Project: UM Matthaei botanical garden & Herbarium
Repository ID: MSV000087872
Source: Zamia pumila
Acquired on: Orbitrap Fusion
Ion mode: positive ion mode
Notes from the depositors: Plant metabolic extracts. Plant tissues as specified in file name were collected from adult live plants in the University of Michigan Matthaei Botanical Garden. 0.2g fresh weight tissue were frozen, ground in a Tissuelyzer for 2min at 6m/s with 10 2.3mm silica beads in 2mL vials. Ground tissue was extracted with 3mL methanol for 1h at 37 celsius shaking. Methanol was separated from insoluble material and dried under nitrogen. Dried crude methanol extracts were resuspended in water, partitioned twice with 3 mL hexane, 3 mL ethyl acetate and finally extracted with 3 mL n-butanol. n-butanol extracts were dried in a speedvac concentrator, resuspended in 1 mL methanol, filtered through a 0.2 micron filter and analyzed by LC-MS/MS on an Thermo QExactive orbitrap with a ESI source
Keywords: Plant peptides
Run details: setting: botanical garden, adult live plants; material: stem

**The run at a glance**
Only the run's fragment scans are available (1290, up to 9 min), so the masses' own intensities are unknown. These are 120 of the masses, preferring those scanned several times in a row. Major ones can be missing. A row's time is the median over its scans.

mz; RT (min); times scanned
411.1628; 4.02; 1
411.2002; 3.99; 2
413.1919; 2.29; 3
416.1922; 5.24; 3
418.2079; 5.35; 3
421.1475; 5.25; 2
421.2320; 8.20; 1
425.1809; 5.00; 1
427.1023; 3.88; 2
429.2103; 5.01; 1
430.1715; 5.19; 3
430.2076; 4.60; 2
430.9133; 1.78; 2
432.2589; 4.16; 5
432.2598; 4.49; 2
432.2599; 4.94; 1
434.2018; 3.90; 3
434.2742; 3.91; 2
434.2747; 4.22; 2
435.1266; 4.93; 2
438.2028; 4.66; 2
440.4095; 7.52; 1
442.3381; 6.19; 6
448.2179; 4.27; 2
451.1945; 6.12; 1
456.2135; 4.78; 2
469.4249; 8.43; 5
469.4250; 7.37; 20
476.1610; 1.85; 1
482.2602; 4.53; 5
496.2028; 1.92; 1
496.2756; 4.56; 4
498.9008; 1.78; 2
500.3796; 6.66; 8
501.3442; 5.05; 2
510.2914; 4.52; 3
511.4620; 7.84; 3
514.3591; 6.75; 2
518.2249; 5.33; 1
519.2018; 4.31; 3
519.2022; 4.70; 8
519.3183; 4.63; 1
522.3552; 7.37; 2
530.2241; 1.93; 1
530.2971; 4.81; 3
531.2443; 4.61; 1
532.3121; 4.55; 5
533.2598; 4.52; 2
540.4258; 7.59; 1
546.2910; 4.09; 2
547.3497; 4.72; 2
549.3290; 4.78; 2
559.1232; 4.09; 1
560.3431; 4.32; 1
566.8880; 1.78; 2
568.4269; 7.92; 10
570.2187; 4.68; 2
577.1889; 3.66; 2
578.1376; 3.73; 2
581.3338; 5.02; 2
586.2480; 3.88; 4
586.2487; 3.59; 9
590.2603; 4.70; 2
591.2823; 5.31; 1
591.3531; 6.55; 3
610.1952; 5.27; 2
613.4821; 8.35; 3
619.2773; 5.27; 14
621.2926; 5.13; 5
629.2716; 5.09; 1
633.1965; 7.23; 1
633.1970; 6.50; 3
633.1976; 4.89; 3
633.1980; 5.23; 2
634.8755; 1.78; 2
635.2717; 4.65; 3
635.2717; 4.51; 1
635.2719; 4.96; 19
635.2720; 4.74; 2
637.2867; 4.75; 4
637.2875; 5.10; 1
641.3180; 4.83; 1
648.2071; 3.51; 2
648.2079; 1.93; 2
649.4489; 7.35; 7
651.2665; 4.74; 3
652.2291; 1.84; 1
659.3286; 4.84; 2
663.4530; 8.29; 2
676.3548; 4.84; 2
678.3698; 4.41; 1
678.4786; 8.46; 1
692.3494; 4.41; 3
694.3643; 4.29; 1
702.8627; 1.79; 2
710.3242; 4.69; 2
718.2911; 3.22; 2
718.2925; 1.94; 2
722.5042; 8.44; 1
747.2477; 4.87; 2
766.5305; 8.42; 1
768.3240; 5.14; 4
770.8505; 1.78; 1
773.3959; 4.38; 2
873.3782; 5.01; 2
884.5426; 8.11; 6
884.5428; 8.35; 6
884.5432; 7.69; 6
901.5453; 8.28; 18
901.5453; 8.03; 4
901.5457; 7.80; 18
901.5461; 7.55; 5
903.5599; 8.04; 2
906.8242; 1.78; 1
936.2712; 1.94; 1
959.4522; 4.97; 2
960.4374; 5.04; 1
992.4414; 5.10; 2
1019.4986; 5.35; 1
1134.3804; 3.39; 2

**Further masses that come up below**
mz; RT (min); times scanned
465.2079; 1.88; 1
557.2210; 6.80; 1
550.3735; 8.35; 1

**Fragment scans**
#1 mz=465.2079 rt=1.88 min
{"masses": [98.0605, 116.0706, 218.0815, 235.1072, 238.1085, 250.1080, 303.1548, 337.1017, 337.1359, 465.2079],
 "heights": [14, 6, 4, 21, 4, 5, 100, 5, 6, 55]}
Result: [M+H]+ of C19H32N2O11; a weak lead is COC1=C(NC(CCC(N)=O)COC2OC(CO)C(O)C(O)C2O)CC(O)(CO)CC1=O or something close to it.
Chance of each structure for C19H32N2O11 [M+H]+:
  COC1=C(NC(CCC(N)=O)COC2OC(CO)C(O)C(O)C2O)CC(O)(CO)CC1=O 38%
  COC1=C(NC(CCC(N)=O)COC2C(CO)OC(O)C(O)C2O)CC(O)(CO)CC1=O 18%
  COC1=C(NC(CO)CCC(N)=O)CC(CO)(OC2C(CO)OC(O)C(O)C2O)CC1=O 3%
  other 41%
Fragment ions:
  m/z 98.0605 C5H8NO+
  m/z 116.0706 C5H10NO2+
  m/z 235.1072 C12H15N2O3+
  m/z 250.1080 C13H16NO4+
  m/z 303.1548 C13H23N2O6+
  m/z 465.2079 C19H33N2O11+ precursor

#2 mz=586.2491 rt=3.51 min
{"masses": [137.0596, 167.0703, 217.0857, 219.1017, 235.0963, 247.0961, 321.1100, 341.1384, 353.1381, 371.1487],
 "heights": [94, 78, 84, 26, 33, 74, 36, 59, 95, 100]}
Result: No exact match. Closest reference: Olivil 4'-O-glucoside, COc1cc(C2OCC(O)(Cc3ccc(OC4OC(CO)C(O)C(O)C4O)c(OC)c3)C2CO)ccc1O ([M+NH4]+ 556.2389), shifted by +30.0106 (+CH2O). So [M+NH4]+ of C27H36O13. The link is tentative.
Fragment ions:
  m/z 137.0596 C8H9O2+
  m/z 167.0703 C9H11O3+
  m/z 217.0857 C13H13O3+
  m/z 219.1017 C13H15O3+
  m/z 235.0963 C13H15O4+
  m/z 247.0961 C14H15O4+

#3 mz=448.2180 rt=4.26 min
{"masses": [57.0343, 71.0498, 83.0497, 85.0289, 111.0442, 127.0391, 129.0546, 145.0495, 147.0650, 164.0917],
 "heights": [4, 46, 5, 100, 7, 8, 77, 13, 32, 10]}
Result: [M+NH4]+ of C20H30O10; a weak lead is CC1OC(OC2C(O)C(CO)OC(OCCc3ccccc3)C2O)C(O)C(O)C1O or something close to it. Class: Organooxygen compounds.
Fragment ions:
  m/z 57.0343 C3H5O+
  m/z 71.0498 C4H7O+
  m/z 83.0497 C5H7O+
  m/z 85.0289 C4H5O2+
  m/z 111.0442 C6H7O2+
  m/z 127.0391 C6H7O3+
  m/z 129.0546 C6H9O3+
  m/z 145.0495 C6H9O4+
  m/z 147.0650 C6H11O4+
  m/z 164.0917 C6H14NO4+

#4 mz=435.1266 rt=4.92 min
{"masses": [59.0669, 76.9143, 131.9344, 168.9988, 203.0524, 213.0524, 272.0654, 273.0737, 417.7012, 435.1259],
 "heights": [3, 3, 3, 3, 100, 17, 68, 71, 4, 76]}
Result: Likely Cnidioside B methyl ester, COC(=O)CCc1cc2ccoc2c(OC)c1OC1OC(CO)C(O)C(O)C1O or a close isomer (C19H24O10, [M+Na]+). Class: Organooxygen compounds.
Chance of each structure for C19H24O10 [M+Na]+:
  Cnidioside B methyl ester, COC(=O)CCc1cc2ccoc2c(OC)c1OC1OC(CO)C(O)C(O)C1O 13%
  other 87%
Fragment ions:
  m/z 203.0524 C6H12NaO6+
  m/z 213.0524 C11H10NaO3+
  m/z 272.0654 C13H13NaO5+•
  m/z 273.0737 C13H14NaO5+
  m/z 435.1259 C19H24NaO10+ precursor

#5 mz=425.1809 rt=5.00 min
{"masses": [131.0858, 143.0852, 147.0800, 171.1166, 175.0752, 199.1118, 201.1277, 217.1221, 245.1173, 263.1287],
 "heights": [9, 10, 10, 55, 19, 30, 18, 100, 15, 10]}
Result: [M+H]+ of C21H28O9; a weak lead is Ainsliaside B, C=C1C(=O)OC2C=C(C)CCC=C(C(=O)OC3OC(CO)C(O)C(O)C3O)CCC12 or something close to it.
Chance of each structure for C21H28O9 [M+H]+:
  Ainsliaside B, C=C1C(=O)OC2C=C(C)CCC=C(C(=O)OC3OC(CO)C(O)C(O)C3O)CCC12 12%
  C=C1C(=O)OC2C=C(C)CCC=C(C(=O)OC3C(CO)OC(O)C(O)C3O)CCC12 3%
  other 85%
Fragment ions:
  m/z 131.0858 C10H11+
  m/z 143.0852 C11H11+
  m/z 147.0800 C10H11O+
  m/z 171.1166 C13H15+
  m/z 175.0752 C11H11O2+
  m/z 199.1118 C14H15O+
  m/z 201.1277 C14H17O+
  m/z 217.1221 C14H17O2+
  m/z 245.1173 C15H17O3+
  m/z 263.1287 C15H19O4+

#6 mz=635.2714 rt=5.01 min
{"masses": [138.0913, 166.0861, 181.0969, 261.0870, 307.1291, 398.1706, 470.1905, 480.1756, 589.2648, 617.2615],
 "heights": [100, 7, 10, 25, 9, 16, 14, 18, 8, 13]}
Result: Ion C33H39N4O9+, likely [M+H]+ of C33H38N4O9; structure open. Class: Tetrapyrroles and derivatives.
Fragment ions:
  m/z 138.0913 C8H12NO+
  m/z 166.0861 C9H12NO2+
  m/z 181.0969 C9H13N2O2+
  m/z 261.0870 C13H13N2O4+
  m/z 307.1291 C15H19N2O5+
  m/z 398.1706 C21H24N3O5+
  m/z 470.1905 C24H28N3O7+
  m/z 480.1756 C25H26N3O7+
  m/z 589.2648 C32H37N4O7+ (CH2O2 lost)
  m/z 617.2615 C33H37N4O8+ (H2O lost)

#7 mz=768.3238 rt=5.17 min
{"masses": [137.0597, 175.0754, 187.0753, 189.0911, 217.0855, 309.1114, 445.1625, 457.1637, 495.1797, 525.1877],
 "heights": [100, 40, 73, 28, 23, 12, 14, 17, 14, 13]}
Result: [M+NH4]+ of C40H46O14; a weak lead is COc1cc(CC2(O)COC(c3cc(OC)c(O)c(-c4cc(CC5(O)COC(c6ccc(O)c(OC)c6)C5CO)cc(OC)c4O)c3)C2CO)ccc1O or something close to it.
Fragment ions:
  m/z 137.0597 C8H9O2+
  m/z 175.0754 C11H11O2+
  m/z 187.0753 C12H11O2+
  m/z 189.0911 C12H13O2+
  m/z 217.0855 C13H13O3+
  m/z 309.1114 C19H17O4+
  m/z 457.1637 C28H25O6+

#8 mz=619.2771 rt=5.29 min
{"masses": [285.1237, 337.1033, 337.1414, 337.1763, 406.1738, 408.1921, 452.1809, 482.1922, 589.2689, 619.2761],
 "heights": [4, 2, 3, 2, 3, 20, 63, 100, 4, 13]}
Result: Ion C33H39N4O8+, likely [M+H]+ of C33H38N4O8; structure open.
Fragment ions:
  m/z 408.1921 C23H26N3O4+
  m/z 452.1809 C24H26N3O6+
  m/z 482.1922 C25H28N3O7+
  m/z 589.2689 C32H37N4O7+ (CH2O lost)
  m/z 619.2761 C33H39N4O8+ precursor

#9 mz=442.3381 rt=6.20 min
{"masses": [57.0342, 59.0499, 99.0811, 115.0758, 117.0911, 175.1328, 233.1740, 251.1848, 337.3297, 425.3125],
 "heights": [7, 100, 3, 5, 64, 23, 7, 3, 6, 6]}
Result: Likely PPG (7), CC(O)COC(C)COC(C)COC(C)COC(C)COC(C)COC(C)CO (C21H44O8, [M+NH4]+). Class: Organooxygen compounds.
Chance of each structure for C21H44O8 [M+NH4]+:
  PPG (7), CC(O)COC(C)COC(C)COC(C)COC(C)COC(C)COC(C)CO 86%
  CC(O)COCC(C)OCC(C)OCC(C)OCC(C)OCC(C)OCC(C)O 3%
  other 11%
Fragment ions:
  m/z 57.0342 C3H5O+
  m/z 59.0499 C3H7O+
  m/z 115.0758 C6H11O2+
  m/z 117.0911 C6H13O2+
  m/z 175.1328 C9H19O3+
  m/z 233.1740 C12H25O4+
  m/z 425.3125 C21H45O8+ (NH3 lost)

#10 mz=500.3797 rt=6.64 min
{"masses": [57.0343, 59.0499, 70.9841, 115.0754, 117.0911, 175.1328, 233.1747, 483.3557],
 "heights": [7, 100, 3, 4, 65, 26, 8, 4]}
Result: Likely PPG (8), CC(O)COC(C)COC(C)COC(C)COC(C)COC(C)COC(C)COC(C)CO (C24H50O9, [M+NH4]+). Class: Organooxygen compounds.
Chance of each structure for C24H50O9 [M+NH4]+:
  PPG (8), CC(O)COC(C)COC(C)COC(C)COC(C)COC(C)COC(C)COC(C)CO 72%
  CC(O)COC(C)COC(C)COC(C)COCC(C)OCC(C)OCC(C)OCC(C)O 6%
  other 22%
Fragment ions:
  m/z 57.0343 C3H5O+
  m/z 59.0499 C3H7O+
  m/z 115.0754 C6H11O2+
  m/z 117.0911 C6H13O2+
  m/z 175.1328 C9H19O3+
  m/z 233.1747 C12H25O4+

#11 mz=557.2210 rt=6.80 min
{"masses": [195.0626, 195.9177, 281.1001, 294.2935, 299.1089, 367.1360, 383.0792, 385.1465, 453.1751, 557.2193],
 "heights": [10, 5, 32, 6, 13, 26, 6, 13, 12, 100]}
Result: Likely CC(O)CC(=O)OC(C)CC(=O)OC(C)CC(=O)OC(C)CC(=O)OC(C)CC(=O)OC(C)CC(=O)O (C24H38O13, [M+Na]+). Class: Carboxylic acids and derivatives.
Chance of each structure for C24H38O13 [M+Na]+:
  CC(O)CC(=O)OC(C)CC(=O)OC(C)CC(=O)OC(C)CC(=O)OC(C)CC(=O)OC(C)CC(=O)O 76%
  other 24%
Fragment ions:
  m/z 195.0626 C8H12NaO4+
  m/z 281.1001 C12H18NaO6+
  m/z 299.1089 C12H20NaO7+
  m/z 367.1360 C16H24NaO8+
  m/z 383.0792 C11H20NaO13+
  m/z 385.1465 C16H26NaO9+
  m/z 557.2193 C24H38NaO13+ precursor

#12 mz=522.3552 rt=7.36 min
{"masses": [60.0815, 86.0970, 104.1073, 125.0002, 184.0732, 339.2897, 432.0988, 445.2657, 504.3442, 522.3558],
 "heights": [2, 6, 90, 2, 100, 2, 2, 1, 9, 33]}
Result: [M+H]+ of LPC 18:1, C26H52NO7P (rule-based lipid annotation).
Fragment ions:
  m/z 86.0970 C5H12N+
  m/z 104.1073 C5H14NO+
  m/z 184.0732 C5H15NO4P+
  m/z 504.3442 C26H51NO6P+ (H2O lost)
  m/z 522.3558 C26H53NO7P+ precursor

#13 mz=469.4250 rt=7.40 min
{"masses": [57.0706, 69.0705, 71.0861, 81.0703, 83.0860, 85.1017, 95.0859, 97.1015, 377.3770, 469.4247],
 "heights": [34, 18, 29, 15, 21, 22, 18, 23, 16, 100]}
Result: Probably MG 26:1, C29H56O4, as [M+H]+.
Fragment ions:
  m/z 57.0706 C4H9+
  m/z 69.0705 C5H9+
  m/z 71.0861 C5H11+
  m/z 81.0703 C6H9+
  m/z 83.0860 C6H11+
  m/z 85.1017 C6H13+
  m/z 95.0859 C7H11+
  m/z 97.1015 C7H13+
  m/z 377.3770 C26H49O+ (C3H8O3 lost)
  m/z 469.4247 C29H57O4+ precursor

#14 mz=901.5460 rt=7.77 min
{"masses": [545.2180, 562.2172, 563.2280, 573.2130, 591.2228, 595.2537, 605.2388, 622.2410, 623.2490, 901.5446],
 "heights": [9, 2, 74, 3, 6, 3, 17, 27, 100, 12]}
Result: [M+H]+ of C55H72N4O7; a weak lead is C=CC1=C(C)C2=NC1=CC1=NC(=C(CC)C1=CO)C=c1[nH]c3c(c1C)C(=O)C(O)(C(=O)OC)C=3C1=NC(=C2)C(C)C1CCC(=O)OCC=C(C)CCCC(C)CCCC(C)CCCC(C)C or something close to it.
Fragment ions:
  m/z 545.2180 C33H29N4O4+
  m/z 563.2280 C33H31N4O5+
  m/z 591.2228 C34H31N4O6+
  m/z 605.2388 C35H33N4O6+
  m/z 622.2410 C35H34N4O7+•
  m/z 623.2490 C35H35N4O7+
  m/z 901.5446 C55H73N4O7+ precursor

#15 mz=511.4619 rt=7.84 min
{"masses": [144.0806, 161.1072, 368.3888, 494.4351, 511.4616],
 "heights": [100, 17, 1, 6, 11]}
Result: [M+H]+ of C34H58N2O; a weak lead is tryptamine-C24:0, CCCCCCCCCCCCCCCCCCCCCCCC(=O)NCCc1c[nH]c2ccccc12 or something close to it. Class: Indoles and derivatives.
Fragment ions:
  m/z 144.0806 C10H10N+
  m/z 161.1072 C10H13N2+
  m/z 494.4351 C34H56NO+ (NH3 lost)
  m/z 511.4616 C34H59N2O+ precursor

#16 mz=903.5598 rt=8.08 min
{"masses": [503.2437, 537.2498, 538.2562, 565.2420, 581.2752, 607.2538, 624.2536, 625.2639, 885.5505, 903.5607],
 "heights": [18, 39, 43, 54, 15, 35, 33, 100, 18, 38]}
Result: [M+H]+ of C55H74N4O7; a weak lead is C=Cc1c(C)c2cc3nc(c4c5nc(cc6[nH]c(cc1[nH]2)c(C)c6CC)C(C)=C5C(=O)OC4(O)C(=O)OC)C(CCC(=O)OCC=C(C)CCCC(C)CCCC(C)CCCC(C)C)C3C or something close to it. Class: Tetrapyrroles and derivatives.
Fragment ions:
  m/z 537.2498 C32H33N4O4+
  m/z 538.2562 C29H36N3O7+
  m/z 581.2752 C34H37N4O5+
  m/z 607.2538 C35H35N4O6+
  m/z 625.2639 C35H37N4O7+
  m/z 885.5505 C55H73N4O6+ (H2O lost)
  m/z 903.5607 C55H75N4O7+ precursor

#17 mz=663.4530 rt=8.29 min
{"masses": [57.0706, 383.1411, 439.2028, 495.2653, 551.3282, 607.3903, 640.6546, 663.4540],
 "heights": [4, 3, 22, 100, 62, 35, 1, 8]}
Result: [M+H]+, C42H63O4P, CC(C)(C)c1ccc(OP(=O)(Oc2ccc(C(C)(C)C)cc2C(C)(C)C)Oc2ccc(C(C)(C)C)cc2C(C)(C)C)c(C(C)(C)C)c1, Tris(2,4-di-tert-butylphenyl)phosphate [level 2]. Belongs to Organic phosphoric acids and derivatives.
Fragment ions:
  m/z 383.1411 C22H24O4P+
  m/z 439.2028 C26H32O4P+
  m/z 495.2653 C30H40O4P+
  m/z 551.3282 C34H48O4P+
  m/z 607.3903 C38H56O4P+ (C4H8 lost)
  m/z 663.4540 C42H64O4P+ precursor

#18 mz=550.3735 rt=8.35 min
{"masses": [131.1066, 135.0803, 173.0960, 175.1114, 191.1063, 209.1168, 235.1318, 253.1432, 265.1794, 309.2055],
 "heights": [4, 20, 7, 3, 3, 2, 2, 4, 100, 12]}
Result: [M+NH4]+ of C31H48O7; best candidate, uncertain: CCCCOCCOCC(O)COc1ccc(C(C)(C)c2ccc(OCC(O)COCCCC)cc2)cc1. Class: Benzene and substituted derivatives.
Chance of each structure for C31H48O7 [M+NH4]+:
  CCCCOCCOCC(O)COc1ccc(C(C)(C)c2ccc(OCC(O)COCCCC)cc2)cc1 65%
  CC(C)COCCOCC(O)COc1ccc(C(C)(C)c2ccc(OCC(O)COCC(C)C)cc2)cc1 (in silico) 3%
  other 32%
Fragment ions:
  m/z 135.0803 C9H11O+
  m/z 173.0960 C12H13O+
  m/z 265.1794 C16H25O3+
  m/z 309.2055 C18H29O4+

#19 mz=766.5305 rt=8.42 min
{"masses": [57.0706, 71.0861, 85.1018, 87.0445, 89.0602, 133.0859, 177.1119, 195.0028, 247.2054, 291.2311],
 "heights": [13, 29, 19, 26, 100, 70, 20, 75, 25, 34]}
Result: [M+NH4]+ of C39H72O13; a weak lead is CCCCCCCCCc1ccc(OCCOCCOCCOCCOCCOCCOCCOCCOCCOCCOCCOCCO)cc1 or something close to it.
Chance of each structure for C39H72O13 [M+NH4]+:
  CCCCCCCCCc1ccc(OCCOCCOCCOCCOCCOCCOCCOCCOCCOCCOCCOCCO)cc1 34%
  CCCCCCC(C)(C)c1ccc(OCCOCCOCCOCCOCCOCCOCCOCCOCCOCCOCCOCCO)cc1 10%
  CCC(C)CCC(CC)c1ccc(OCCOCCOCCOCCOCCOCCOCCOCCOCCOCCOCCOCCO)cc1 6%
  CCCCC(CCCC)c1ccc(OCCOCCOCCOCCOCCOCCOCCOCCOCCOCCOCCOCCO)cc1 3%
  other 47%
Fragment ions:
  m/z 57.0706 C4H9+
  m/z 71.0861 C5H11+
  m/z 85.1018 C6H13+
  m/z 87.0445 C4H7O2+
  m/z 89.0602 C4H9O2+
  m/z 133.0859 C6H13O3+
  m/z 177.1119 C8H17O4+
  m/z 247.2054 C17H27O+
  m/z 291.2311 C19H31O2+

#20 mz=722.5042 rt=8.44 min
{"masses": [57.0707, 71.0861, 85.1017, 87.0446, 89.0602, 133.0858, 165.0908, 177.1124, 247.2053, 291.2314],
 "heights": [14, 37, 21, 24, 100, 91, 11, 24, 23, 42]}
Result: [M+NH4]+ of C37H68O12; a weak lead is CCCCCCCCCc1ccc(OCCOCCOCCOCCOCCOCCOCCOCCOCCOCCOCCO)cc1 or something close to it. Class: Phenol ethers.
Chance of each structure for C37H68O12 [M+NH4]+:
  CCCCCCCCCc1ccc(OCCOCCOCCOCCOCCOCCOCCOCCOCCOCCOCCO)cc1 37%
  CCCCCCC(C)(C)c1ccc(OCCOCCOCCOCCOCCOCCOCCOCCOCCOCCOCCO)cc1 11%
  CCC(C)CCC(CC)c1ccc(OCCOCCOCCOCCOCCOCCOCCOCCOCCOCCOCCO)cc1 6%
  other 46%
Fragment ions:
  m/z 57.0707 C4H9+
  m/z 71.0861 C5H11+
  m/z 85.1017 C6H13+
  m/z 87.0446 C4H7O2+
  m/z 89.0602 C4H9O2+
  m/z 133.0858 C6H13O3+
  m/z 165.0908 C10H13O2+
  m/z 177.1124 C8H17O4+
  m/z 247.2053 C17H27O+
  m/z 291.2314 C19H31O2+

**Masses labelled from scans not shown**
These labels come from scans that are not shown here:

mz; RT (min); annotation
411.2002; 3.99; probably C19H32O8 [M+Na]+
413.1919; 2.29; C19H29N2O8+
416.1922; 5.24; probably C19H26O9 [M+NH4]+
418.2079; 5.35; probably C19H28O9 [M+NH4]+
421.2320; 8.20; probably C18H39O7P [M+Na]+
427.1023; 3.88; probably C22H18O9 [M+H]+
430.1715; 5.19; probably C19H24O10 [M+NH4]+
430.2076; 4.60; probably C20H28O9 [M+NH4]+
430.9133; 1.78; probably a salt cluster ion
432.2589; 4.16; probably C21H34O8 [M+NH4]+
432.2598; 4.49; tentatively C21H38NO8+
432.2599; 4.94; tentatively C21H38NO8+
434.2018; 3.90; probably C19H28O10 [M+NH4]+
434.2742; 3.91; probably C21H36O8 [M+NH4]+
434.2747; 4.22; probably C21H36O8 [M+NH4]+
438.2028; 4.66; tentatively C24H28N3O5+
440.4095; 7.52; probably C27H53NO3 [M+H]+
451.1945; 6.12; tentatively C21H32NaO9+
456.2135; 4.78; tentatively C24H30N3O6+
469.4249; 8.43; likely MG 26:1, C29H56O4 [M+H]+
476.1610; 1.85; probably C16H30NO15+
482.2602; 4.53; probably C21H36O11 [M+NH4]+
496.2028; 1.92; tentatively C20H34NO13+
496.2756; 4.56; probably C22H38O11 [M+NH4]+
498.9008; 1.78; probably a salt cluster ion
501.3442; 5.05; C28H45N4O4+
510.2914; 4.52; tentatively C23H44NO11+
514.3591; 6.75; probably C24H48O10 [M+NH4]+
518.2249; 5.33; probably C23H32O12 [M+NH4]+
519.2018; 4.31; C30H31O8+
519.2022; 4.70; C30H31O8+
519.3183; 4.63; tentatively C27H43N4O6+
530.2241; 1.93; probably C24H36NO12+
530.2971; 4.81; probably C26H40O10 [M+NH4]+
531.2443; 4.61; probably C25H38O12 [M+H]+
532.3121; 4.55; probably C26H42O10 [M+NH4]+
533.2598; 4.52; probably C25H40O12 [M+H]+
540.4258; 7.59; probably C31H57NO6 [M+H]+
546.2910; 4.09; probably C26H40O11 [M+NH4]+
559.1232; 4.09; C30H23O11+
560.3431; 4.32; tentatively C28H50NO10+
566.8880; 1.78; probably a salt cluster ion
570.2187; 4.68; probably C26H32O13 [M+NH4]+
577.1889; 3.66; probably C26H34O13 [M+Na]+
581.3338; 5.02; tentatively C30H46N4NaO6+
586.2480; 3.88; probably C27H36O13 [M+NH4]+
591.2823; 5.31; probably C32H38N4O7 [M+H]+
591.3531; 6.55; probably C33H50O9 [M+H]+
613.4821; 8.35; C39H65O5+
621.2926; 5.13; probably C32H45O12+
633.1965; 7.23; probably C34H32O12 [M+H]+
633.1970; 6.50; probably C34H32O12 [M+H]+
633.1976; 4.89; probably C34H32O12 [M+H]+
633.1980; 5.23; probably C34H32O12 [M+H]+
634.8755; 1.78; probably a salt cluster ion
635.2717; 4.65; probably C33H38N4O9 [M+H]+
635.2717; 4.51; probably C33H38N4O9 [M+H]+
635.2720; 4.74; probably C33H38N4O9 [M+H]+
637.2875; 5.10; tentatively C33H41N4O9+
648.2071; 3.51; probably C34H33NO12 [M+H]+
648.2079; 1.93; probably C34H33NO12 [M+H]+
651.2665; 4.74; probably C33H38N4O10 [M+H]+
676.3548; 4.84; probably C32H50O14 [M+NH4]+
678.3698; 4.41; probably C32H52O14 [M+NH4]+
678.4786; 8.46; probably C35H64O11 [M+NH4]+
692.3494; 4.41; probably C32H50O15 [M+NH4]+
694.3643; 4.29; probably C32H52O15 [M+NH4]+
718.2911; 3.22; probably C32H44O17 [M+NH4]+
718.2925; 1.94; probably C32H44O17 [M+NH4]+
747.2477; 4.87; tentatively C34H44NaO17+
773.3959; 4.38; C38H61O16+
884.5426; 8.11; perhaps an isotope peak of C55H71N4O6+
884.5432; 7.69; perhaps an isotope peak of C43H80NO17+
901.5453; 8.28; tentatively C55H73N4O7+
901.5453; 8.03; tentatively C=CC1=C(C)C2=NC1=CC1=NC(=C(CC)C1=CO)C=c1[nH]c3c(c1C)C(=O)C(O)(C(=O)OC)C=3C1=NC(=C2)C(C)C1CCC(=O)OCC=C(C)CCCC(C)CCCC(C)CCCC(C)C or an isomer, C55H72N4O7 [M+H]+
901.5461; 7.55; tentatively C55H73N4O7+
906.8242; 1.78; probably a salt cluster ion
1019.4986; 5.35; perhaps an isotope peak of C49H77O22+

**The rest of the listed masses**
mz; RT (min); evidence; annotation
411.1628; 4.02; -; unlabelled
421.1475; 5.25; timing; probably [M+Na]+ of the molecule that gives 416.1922 (C19H26O9)
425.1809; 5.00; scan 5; tentatively Ainsliaside B or an isomer, C21H28O9 [M+H]+
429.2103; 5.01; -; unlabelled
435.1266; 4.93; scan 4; likely Cnidioside B methyl ester or an isomer, C19H24O10 [M+Na]+
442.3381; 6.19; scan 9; likely PPG (7), C21H44O8 [M+NH4]+, usually a lab contaminant
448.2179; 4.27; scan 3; tentatively CC1OC(OC2C(O)C(CO)OC(OCCc3ccccc3)C2O)C(O)C(O)C1O or an isomer, C20H30O10 [M+NH4]+
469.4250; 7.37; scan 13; likely MG 26:1, C29H56O4 [M+H]+
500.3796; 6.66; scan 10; likely PPG (8), C24H50O9 [M+NH4]+, usually a lab contaminant
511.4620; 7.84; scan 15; tentatively tryptamine-C24:0 or an isomer, C34H58N2O [M+H]+
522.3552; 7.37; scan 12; LPC 18:1, C26H52NO7P [M+H]+
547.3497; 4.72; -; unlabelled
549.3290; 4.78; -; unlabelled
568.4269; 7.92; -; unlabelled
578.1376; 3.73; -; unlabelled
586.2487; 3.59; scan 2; probably C27H36O13 [M+NH4]+
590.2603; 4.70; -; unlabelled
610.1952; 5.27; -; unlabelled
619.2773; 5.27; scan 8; probably C33H38N4O8 [M+H]+
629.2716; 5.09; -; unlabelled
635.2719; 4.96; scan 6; probably C33H38N4O9 [M+H]+
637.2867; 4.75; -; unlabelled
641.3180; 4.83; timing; probably [M+H-H2O]+ of the molecule that gives 676.3548 (C32H50O14)
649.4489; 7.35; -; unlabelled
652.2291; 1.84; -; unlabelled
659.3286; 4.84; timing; probably [M+H]+ of the molecule that gives 676.3548 (C32H50O14)
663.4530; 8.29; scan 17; putatively Tris(2,4-di-tert-butylphenyl)phosphate, C42H63O4P [M+H]+, usually a lab contaminant
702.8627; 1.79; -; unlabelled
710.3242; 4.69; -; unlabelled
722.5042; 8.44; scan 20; tentatively CCCCCCCCCc1ccc(OCCOCCOCCOCCOCCOCCOCCOCCOCCOCCOCCO)cc1 or an isomer, C37H68O12 [M+NH4]+, usually a lab contaminant
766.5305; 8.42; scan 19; tentatively CCCCCCCCCc1ccc(OCCOCCOCCOCCOCCOCCOCCOCCOCCOCCOCCOCCO)cc1 or an isomer, C39H72O13 [M+NH4]+, usually a lab contaminant
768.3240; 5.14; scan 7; tentatively COc1cc(CC2(O)COC(c3cc(OC)c(O)c(-c4cc(CC5(O)COC(c6ccc(O)c(OC)c6)C5CO)cc(OC)c4O)c3)C2CO)ccc1O or an isomer, C40H46O14 [M+NH4]+
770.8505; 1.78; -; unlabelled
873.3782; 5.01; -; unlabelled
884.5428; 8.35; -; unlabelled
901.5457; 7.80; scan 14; tentatively C=CC1=C(C)C2=NC1=CC1=NC(=C(CC)C1=CO)C=c1[nH]c3c(c1C)C(=O)C(O)(C(=O)OC)C=3C1=NC(=C2)C(C)C1CCC(=O)OCC=C(C)CCCC(C)CCCC(C)CCCC(C)C or an isomer, C55H72N4O7 [M+H]+
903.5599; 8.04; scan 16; tentatively C=Cc1c(C)c2cc3nc(c4c5nc(cc6[nH]c(cc1[nH]2)c(C)c6CC)C(C)=C5C(=O)OC4(O)C(=O)OC)C(CCC(=O)OCC=C(C)CCCC(C)CCCC(C)CCCC(C)C)C3C or an isomer, C55H74N4O7 [M+H]+
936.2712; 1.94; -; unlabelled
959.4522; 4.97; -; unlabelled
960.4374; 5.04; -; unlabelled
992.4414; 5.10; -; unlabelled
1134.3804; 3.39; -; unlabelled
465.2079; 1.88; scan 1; tentatively COC1=C(NC(CCC(N)=O)COC2OC(CO)C(O)C(O)C2O)CC(O)(CO)CC1=O or an isomer, C19H32N2O11 [M+H]+
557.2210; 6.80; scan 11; likely CC(O)CC(=O)OC(C)CC(=O)OC(C)CC(=O)OC(C)CC(=O)OC(C)CC(=O)OC(C)CC(=O)O, C24H38O13 [M+Na]+, usually a lab contaminant
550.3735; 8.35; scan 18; tentatively CCCCOCCOCC(O)COc1ccc(C(C)(C)c2ccc(OCC(O)COCCCC)cc2)cc1, C31H48O7 [M+NH4]+, usually a lab contaminant

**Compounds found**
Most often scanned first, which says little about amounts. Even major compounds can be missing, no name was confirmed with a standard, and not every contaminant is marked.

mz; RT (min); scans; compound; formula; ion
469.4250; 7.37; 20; likely MG 26:1; C29H56O4; [M+H]+
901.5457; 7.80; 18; tentatively C=CC1=C(C)C2=NC1=CC1=NC(=C(CC)C1=CO)C=c1[nH]c3c(c1C)C(=O)C(O)(C(=O)OC)C=3C1=NC(=C2)C(C)C1CCC(=O)OCC=C(C)CCCC(C)CCCC(C)CCCC(C)C or an isomer; C55H72N4O7; [M+H]+
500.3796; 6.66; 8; likely PPG (8), usually a lab contaminant; C24H50O9; [M+NH4]+
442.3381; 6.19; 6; likely PPG (7), usually a lab contaminant; C21H44O8; [M+NH4]+
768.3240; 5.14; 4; tentatively COc1cc(CC2(O)COC(c3cc(OC)c(O)c(-c4cc(CC5(O)COC(c6ccc(O)c(OC)c6)C5CO)cc(OC)c4O)c3)C2CO)ccc1O or an isomer; C40H46O14; [M+NH4]+
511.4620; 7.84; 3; tentatively tryptamine-C24:0 or an isomer; C34H58N2O; [M+H]+
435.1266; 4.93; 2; likely Cnidioside B methyl ester or an isomer; C19H24O10; [M+Na]+
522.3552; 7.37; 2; LPC 18:1; C26H52NO7P; [M+H]+
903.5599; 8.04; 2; tentatively C=Cc1c(C)c2cc3nc(c4c5nc(cc6[nH]c(cc1[nH]2)c(C)c6CC)C(C)=C5C(=O)OC4(O)C(=O)OC)C(CCC(=O)OCC=C(C)CCCC(C)CCCC(C)CCCC(C)C)C3C or an isomer; C55H74N4O7; [M+H]+
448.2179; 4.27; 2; tentatively CC1OC(OC2C(O)C(CO)OC(OCCc3ccccc3)C2O)C(O)C(O)C1O or an isomer; C20H30O10; [M+NH4]+
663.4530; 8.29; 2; putatively Tris(2,4-di-tert-butylphenyl)phosphate, usually a lab contaminant; C42H63O4P; [M+H]+
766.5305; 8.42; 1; tentatively CCCCCCCCCc1ccc(OCCOCCOCCOCCOCCOCCOCCOCCOCCOCCOCCOCCO)cc1 or an isomer, usually a lab contaminant; C39H72O13; [M+NH4]+
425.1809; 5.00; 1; tentatively Ainsliaside B or an isomer; C21H28O9; [M+H]+
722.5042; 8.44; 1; tentatively CCCCCCCCCc1ccc(OCCOCCOCCOCCOCCOCCOCCOCCOCCOCCOCCO)cc1 or an isomer, usually a lab contaminant; C37H68O12; [M+NH4]+
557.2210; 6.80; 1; likely CC(O)CC(=O)OC(C)CC(=O)OC(C)CC(=O)OC(C)CC(=O)OC(C)CC(=O)OC(C)CC(=O)O, usually a lab contaminant; C24H38O13; [M+Na]+
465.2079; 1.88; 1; tentatively COC1=C(NC(CCC(N)=O)COC2OC(CO)C(O)C(O)C2O)CC(O)(CO)CC1=O or an isomer; C19H32N2O11; [M+H]+
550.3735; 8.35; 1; tentatively CCCCOCCOCC(O)COc1ccc(C(C)(C)c2ccc(OCC(O)COCCCC)cc2)cc1, usually a lab contaminant; C31H48O7; [M+NH4]+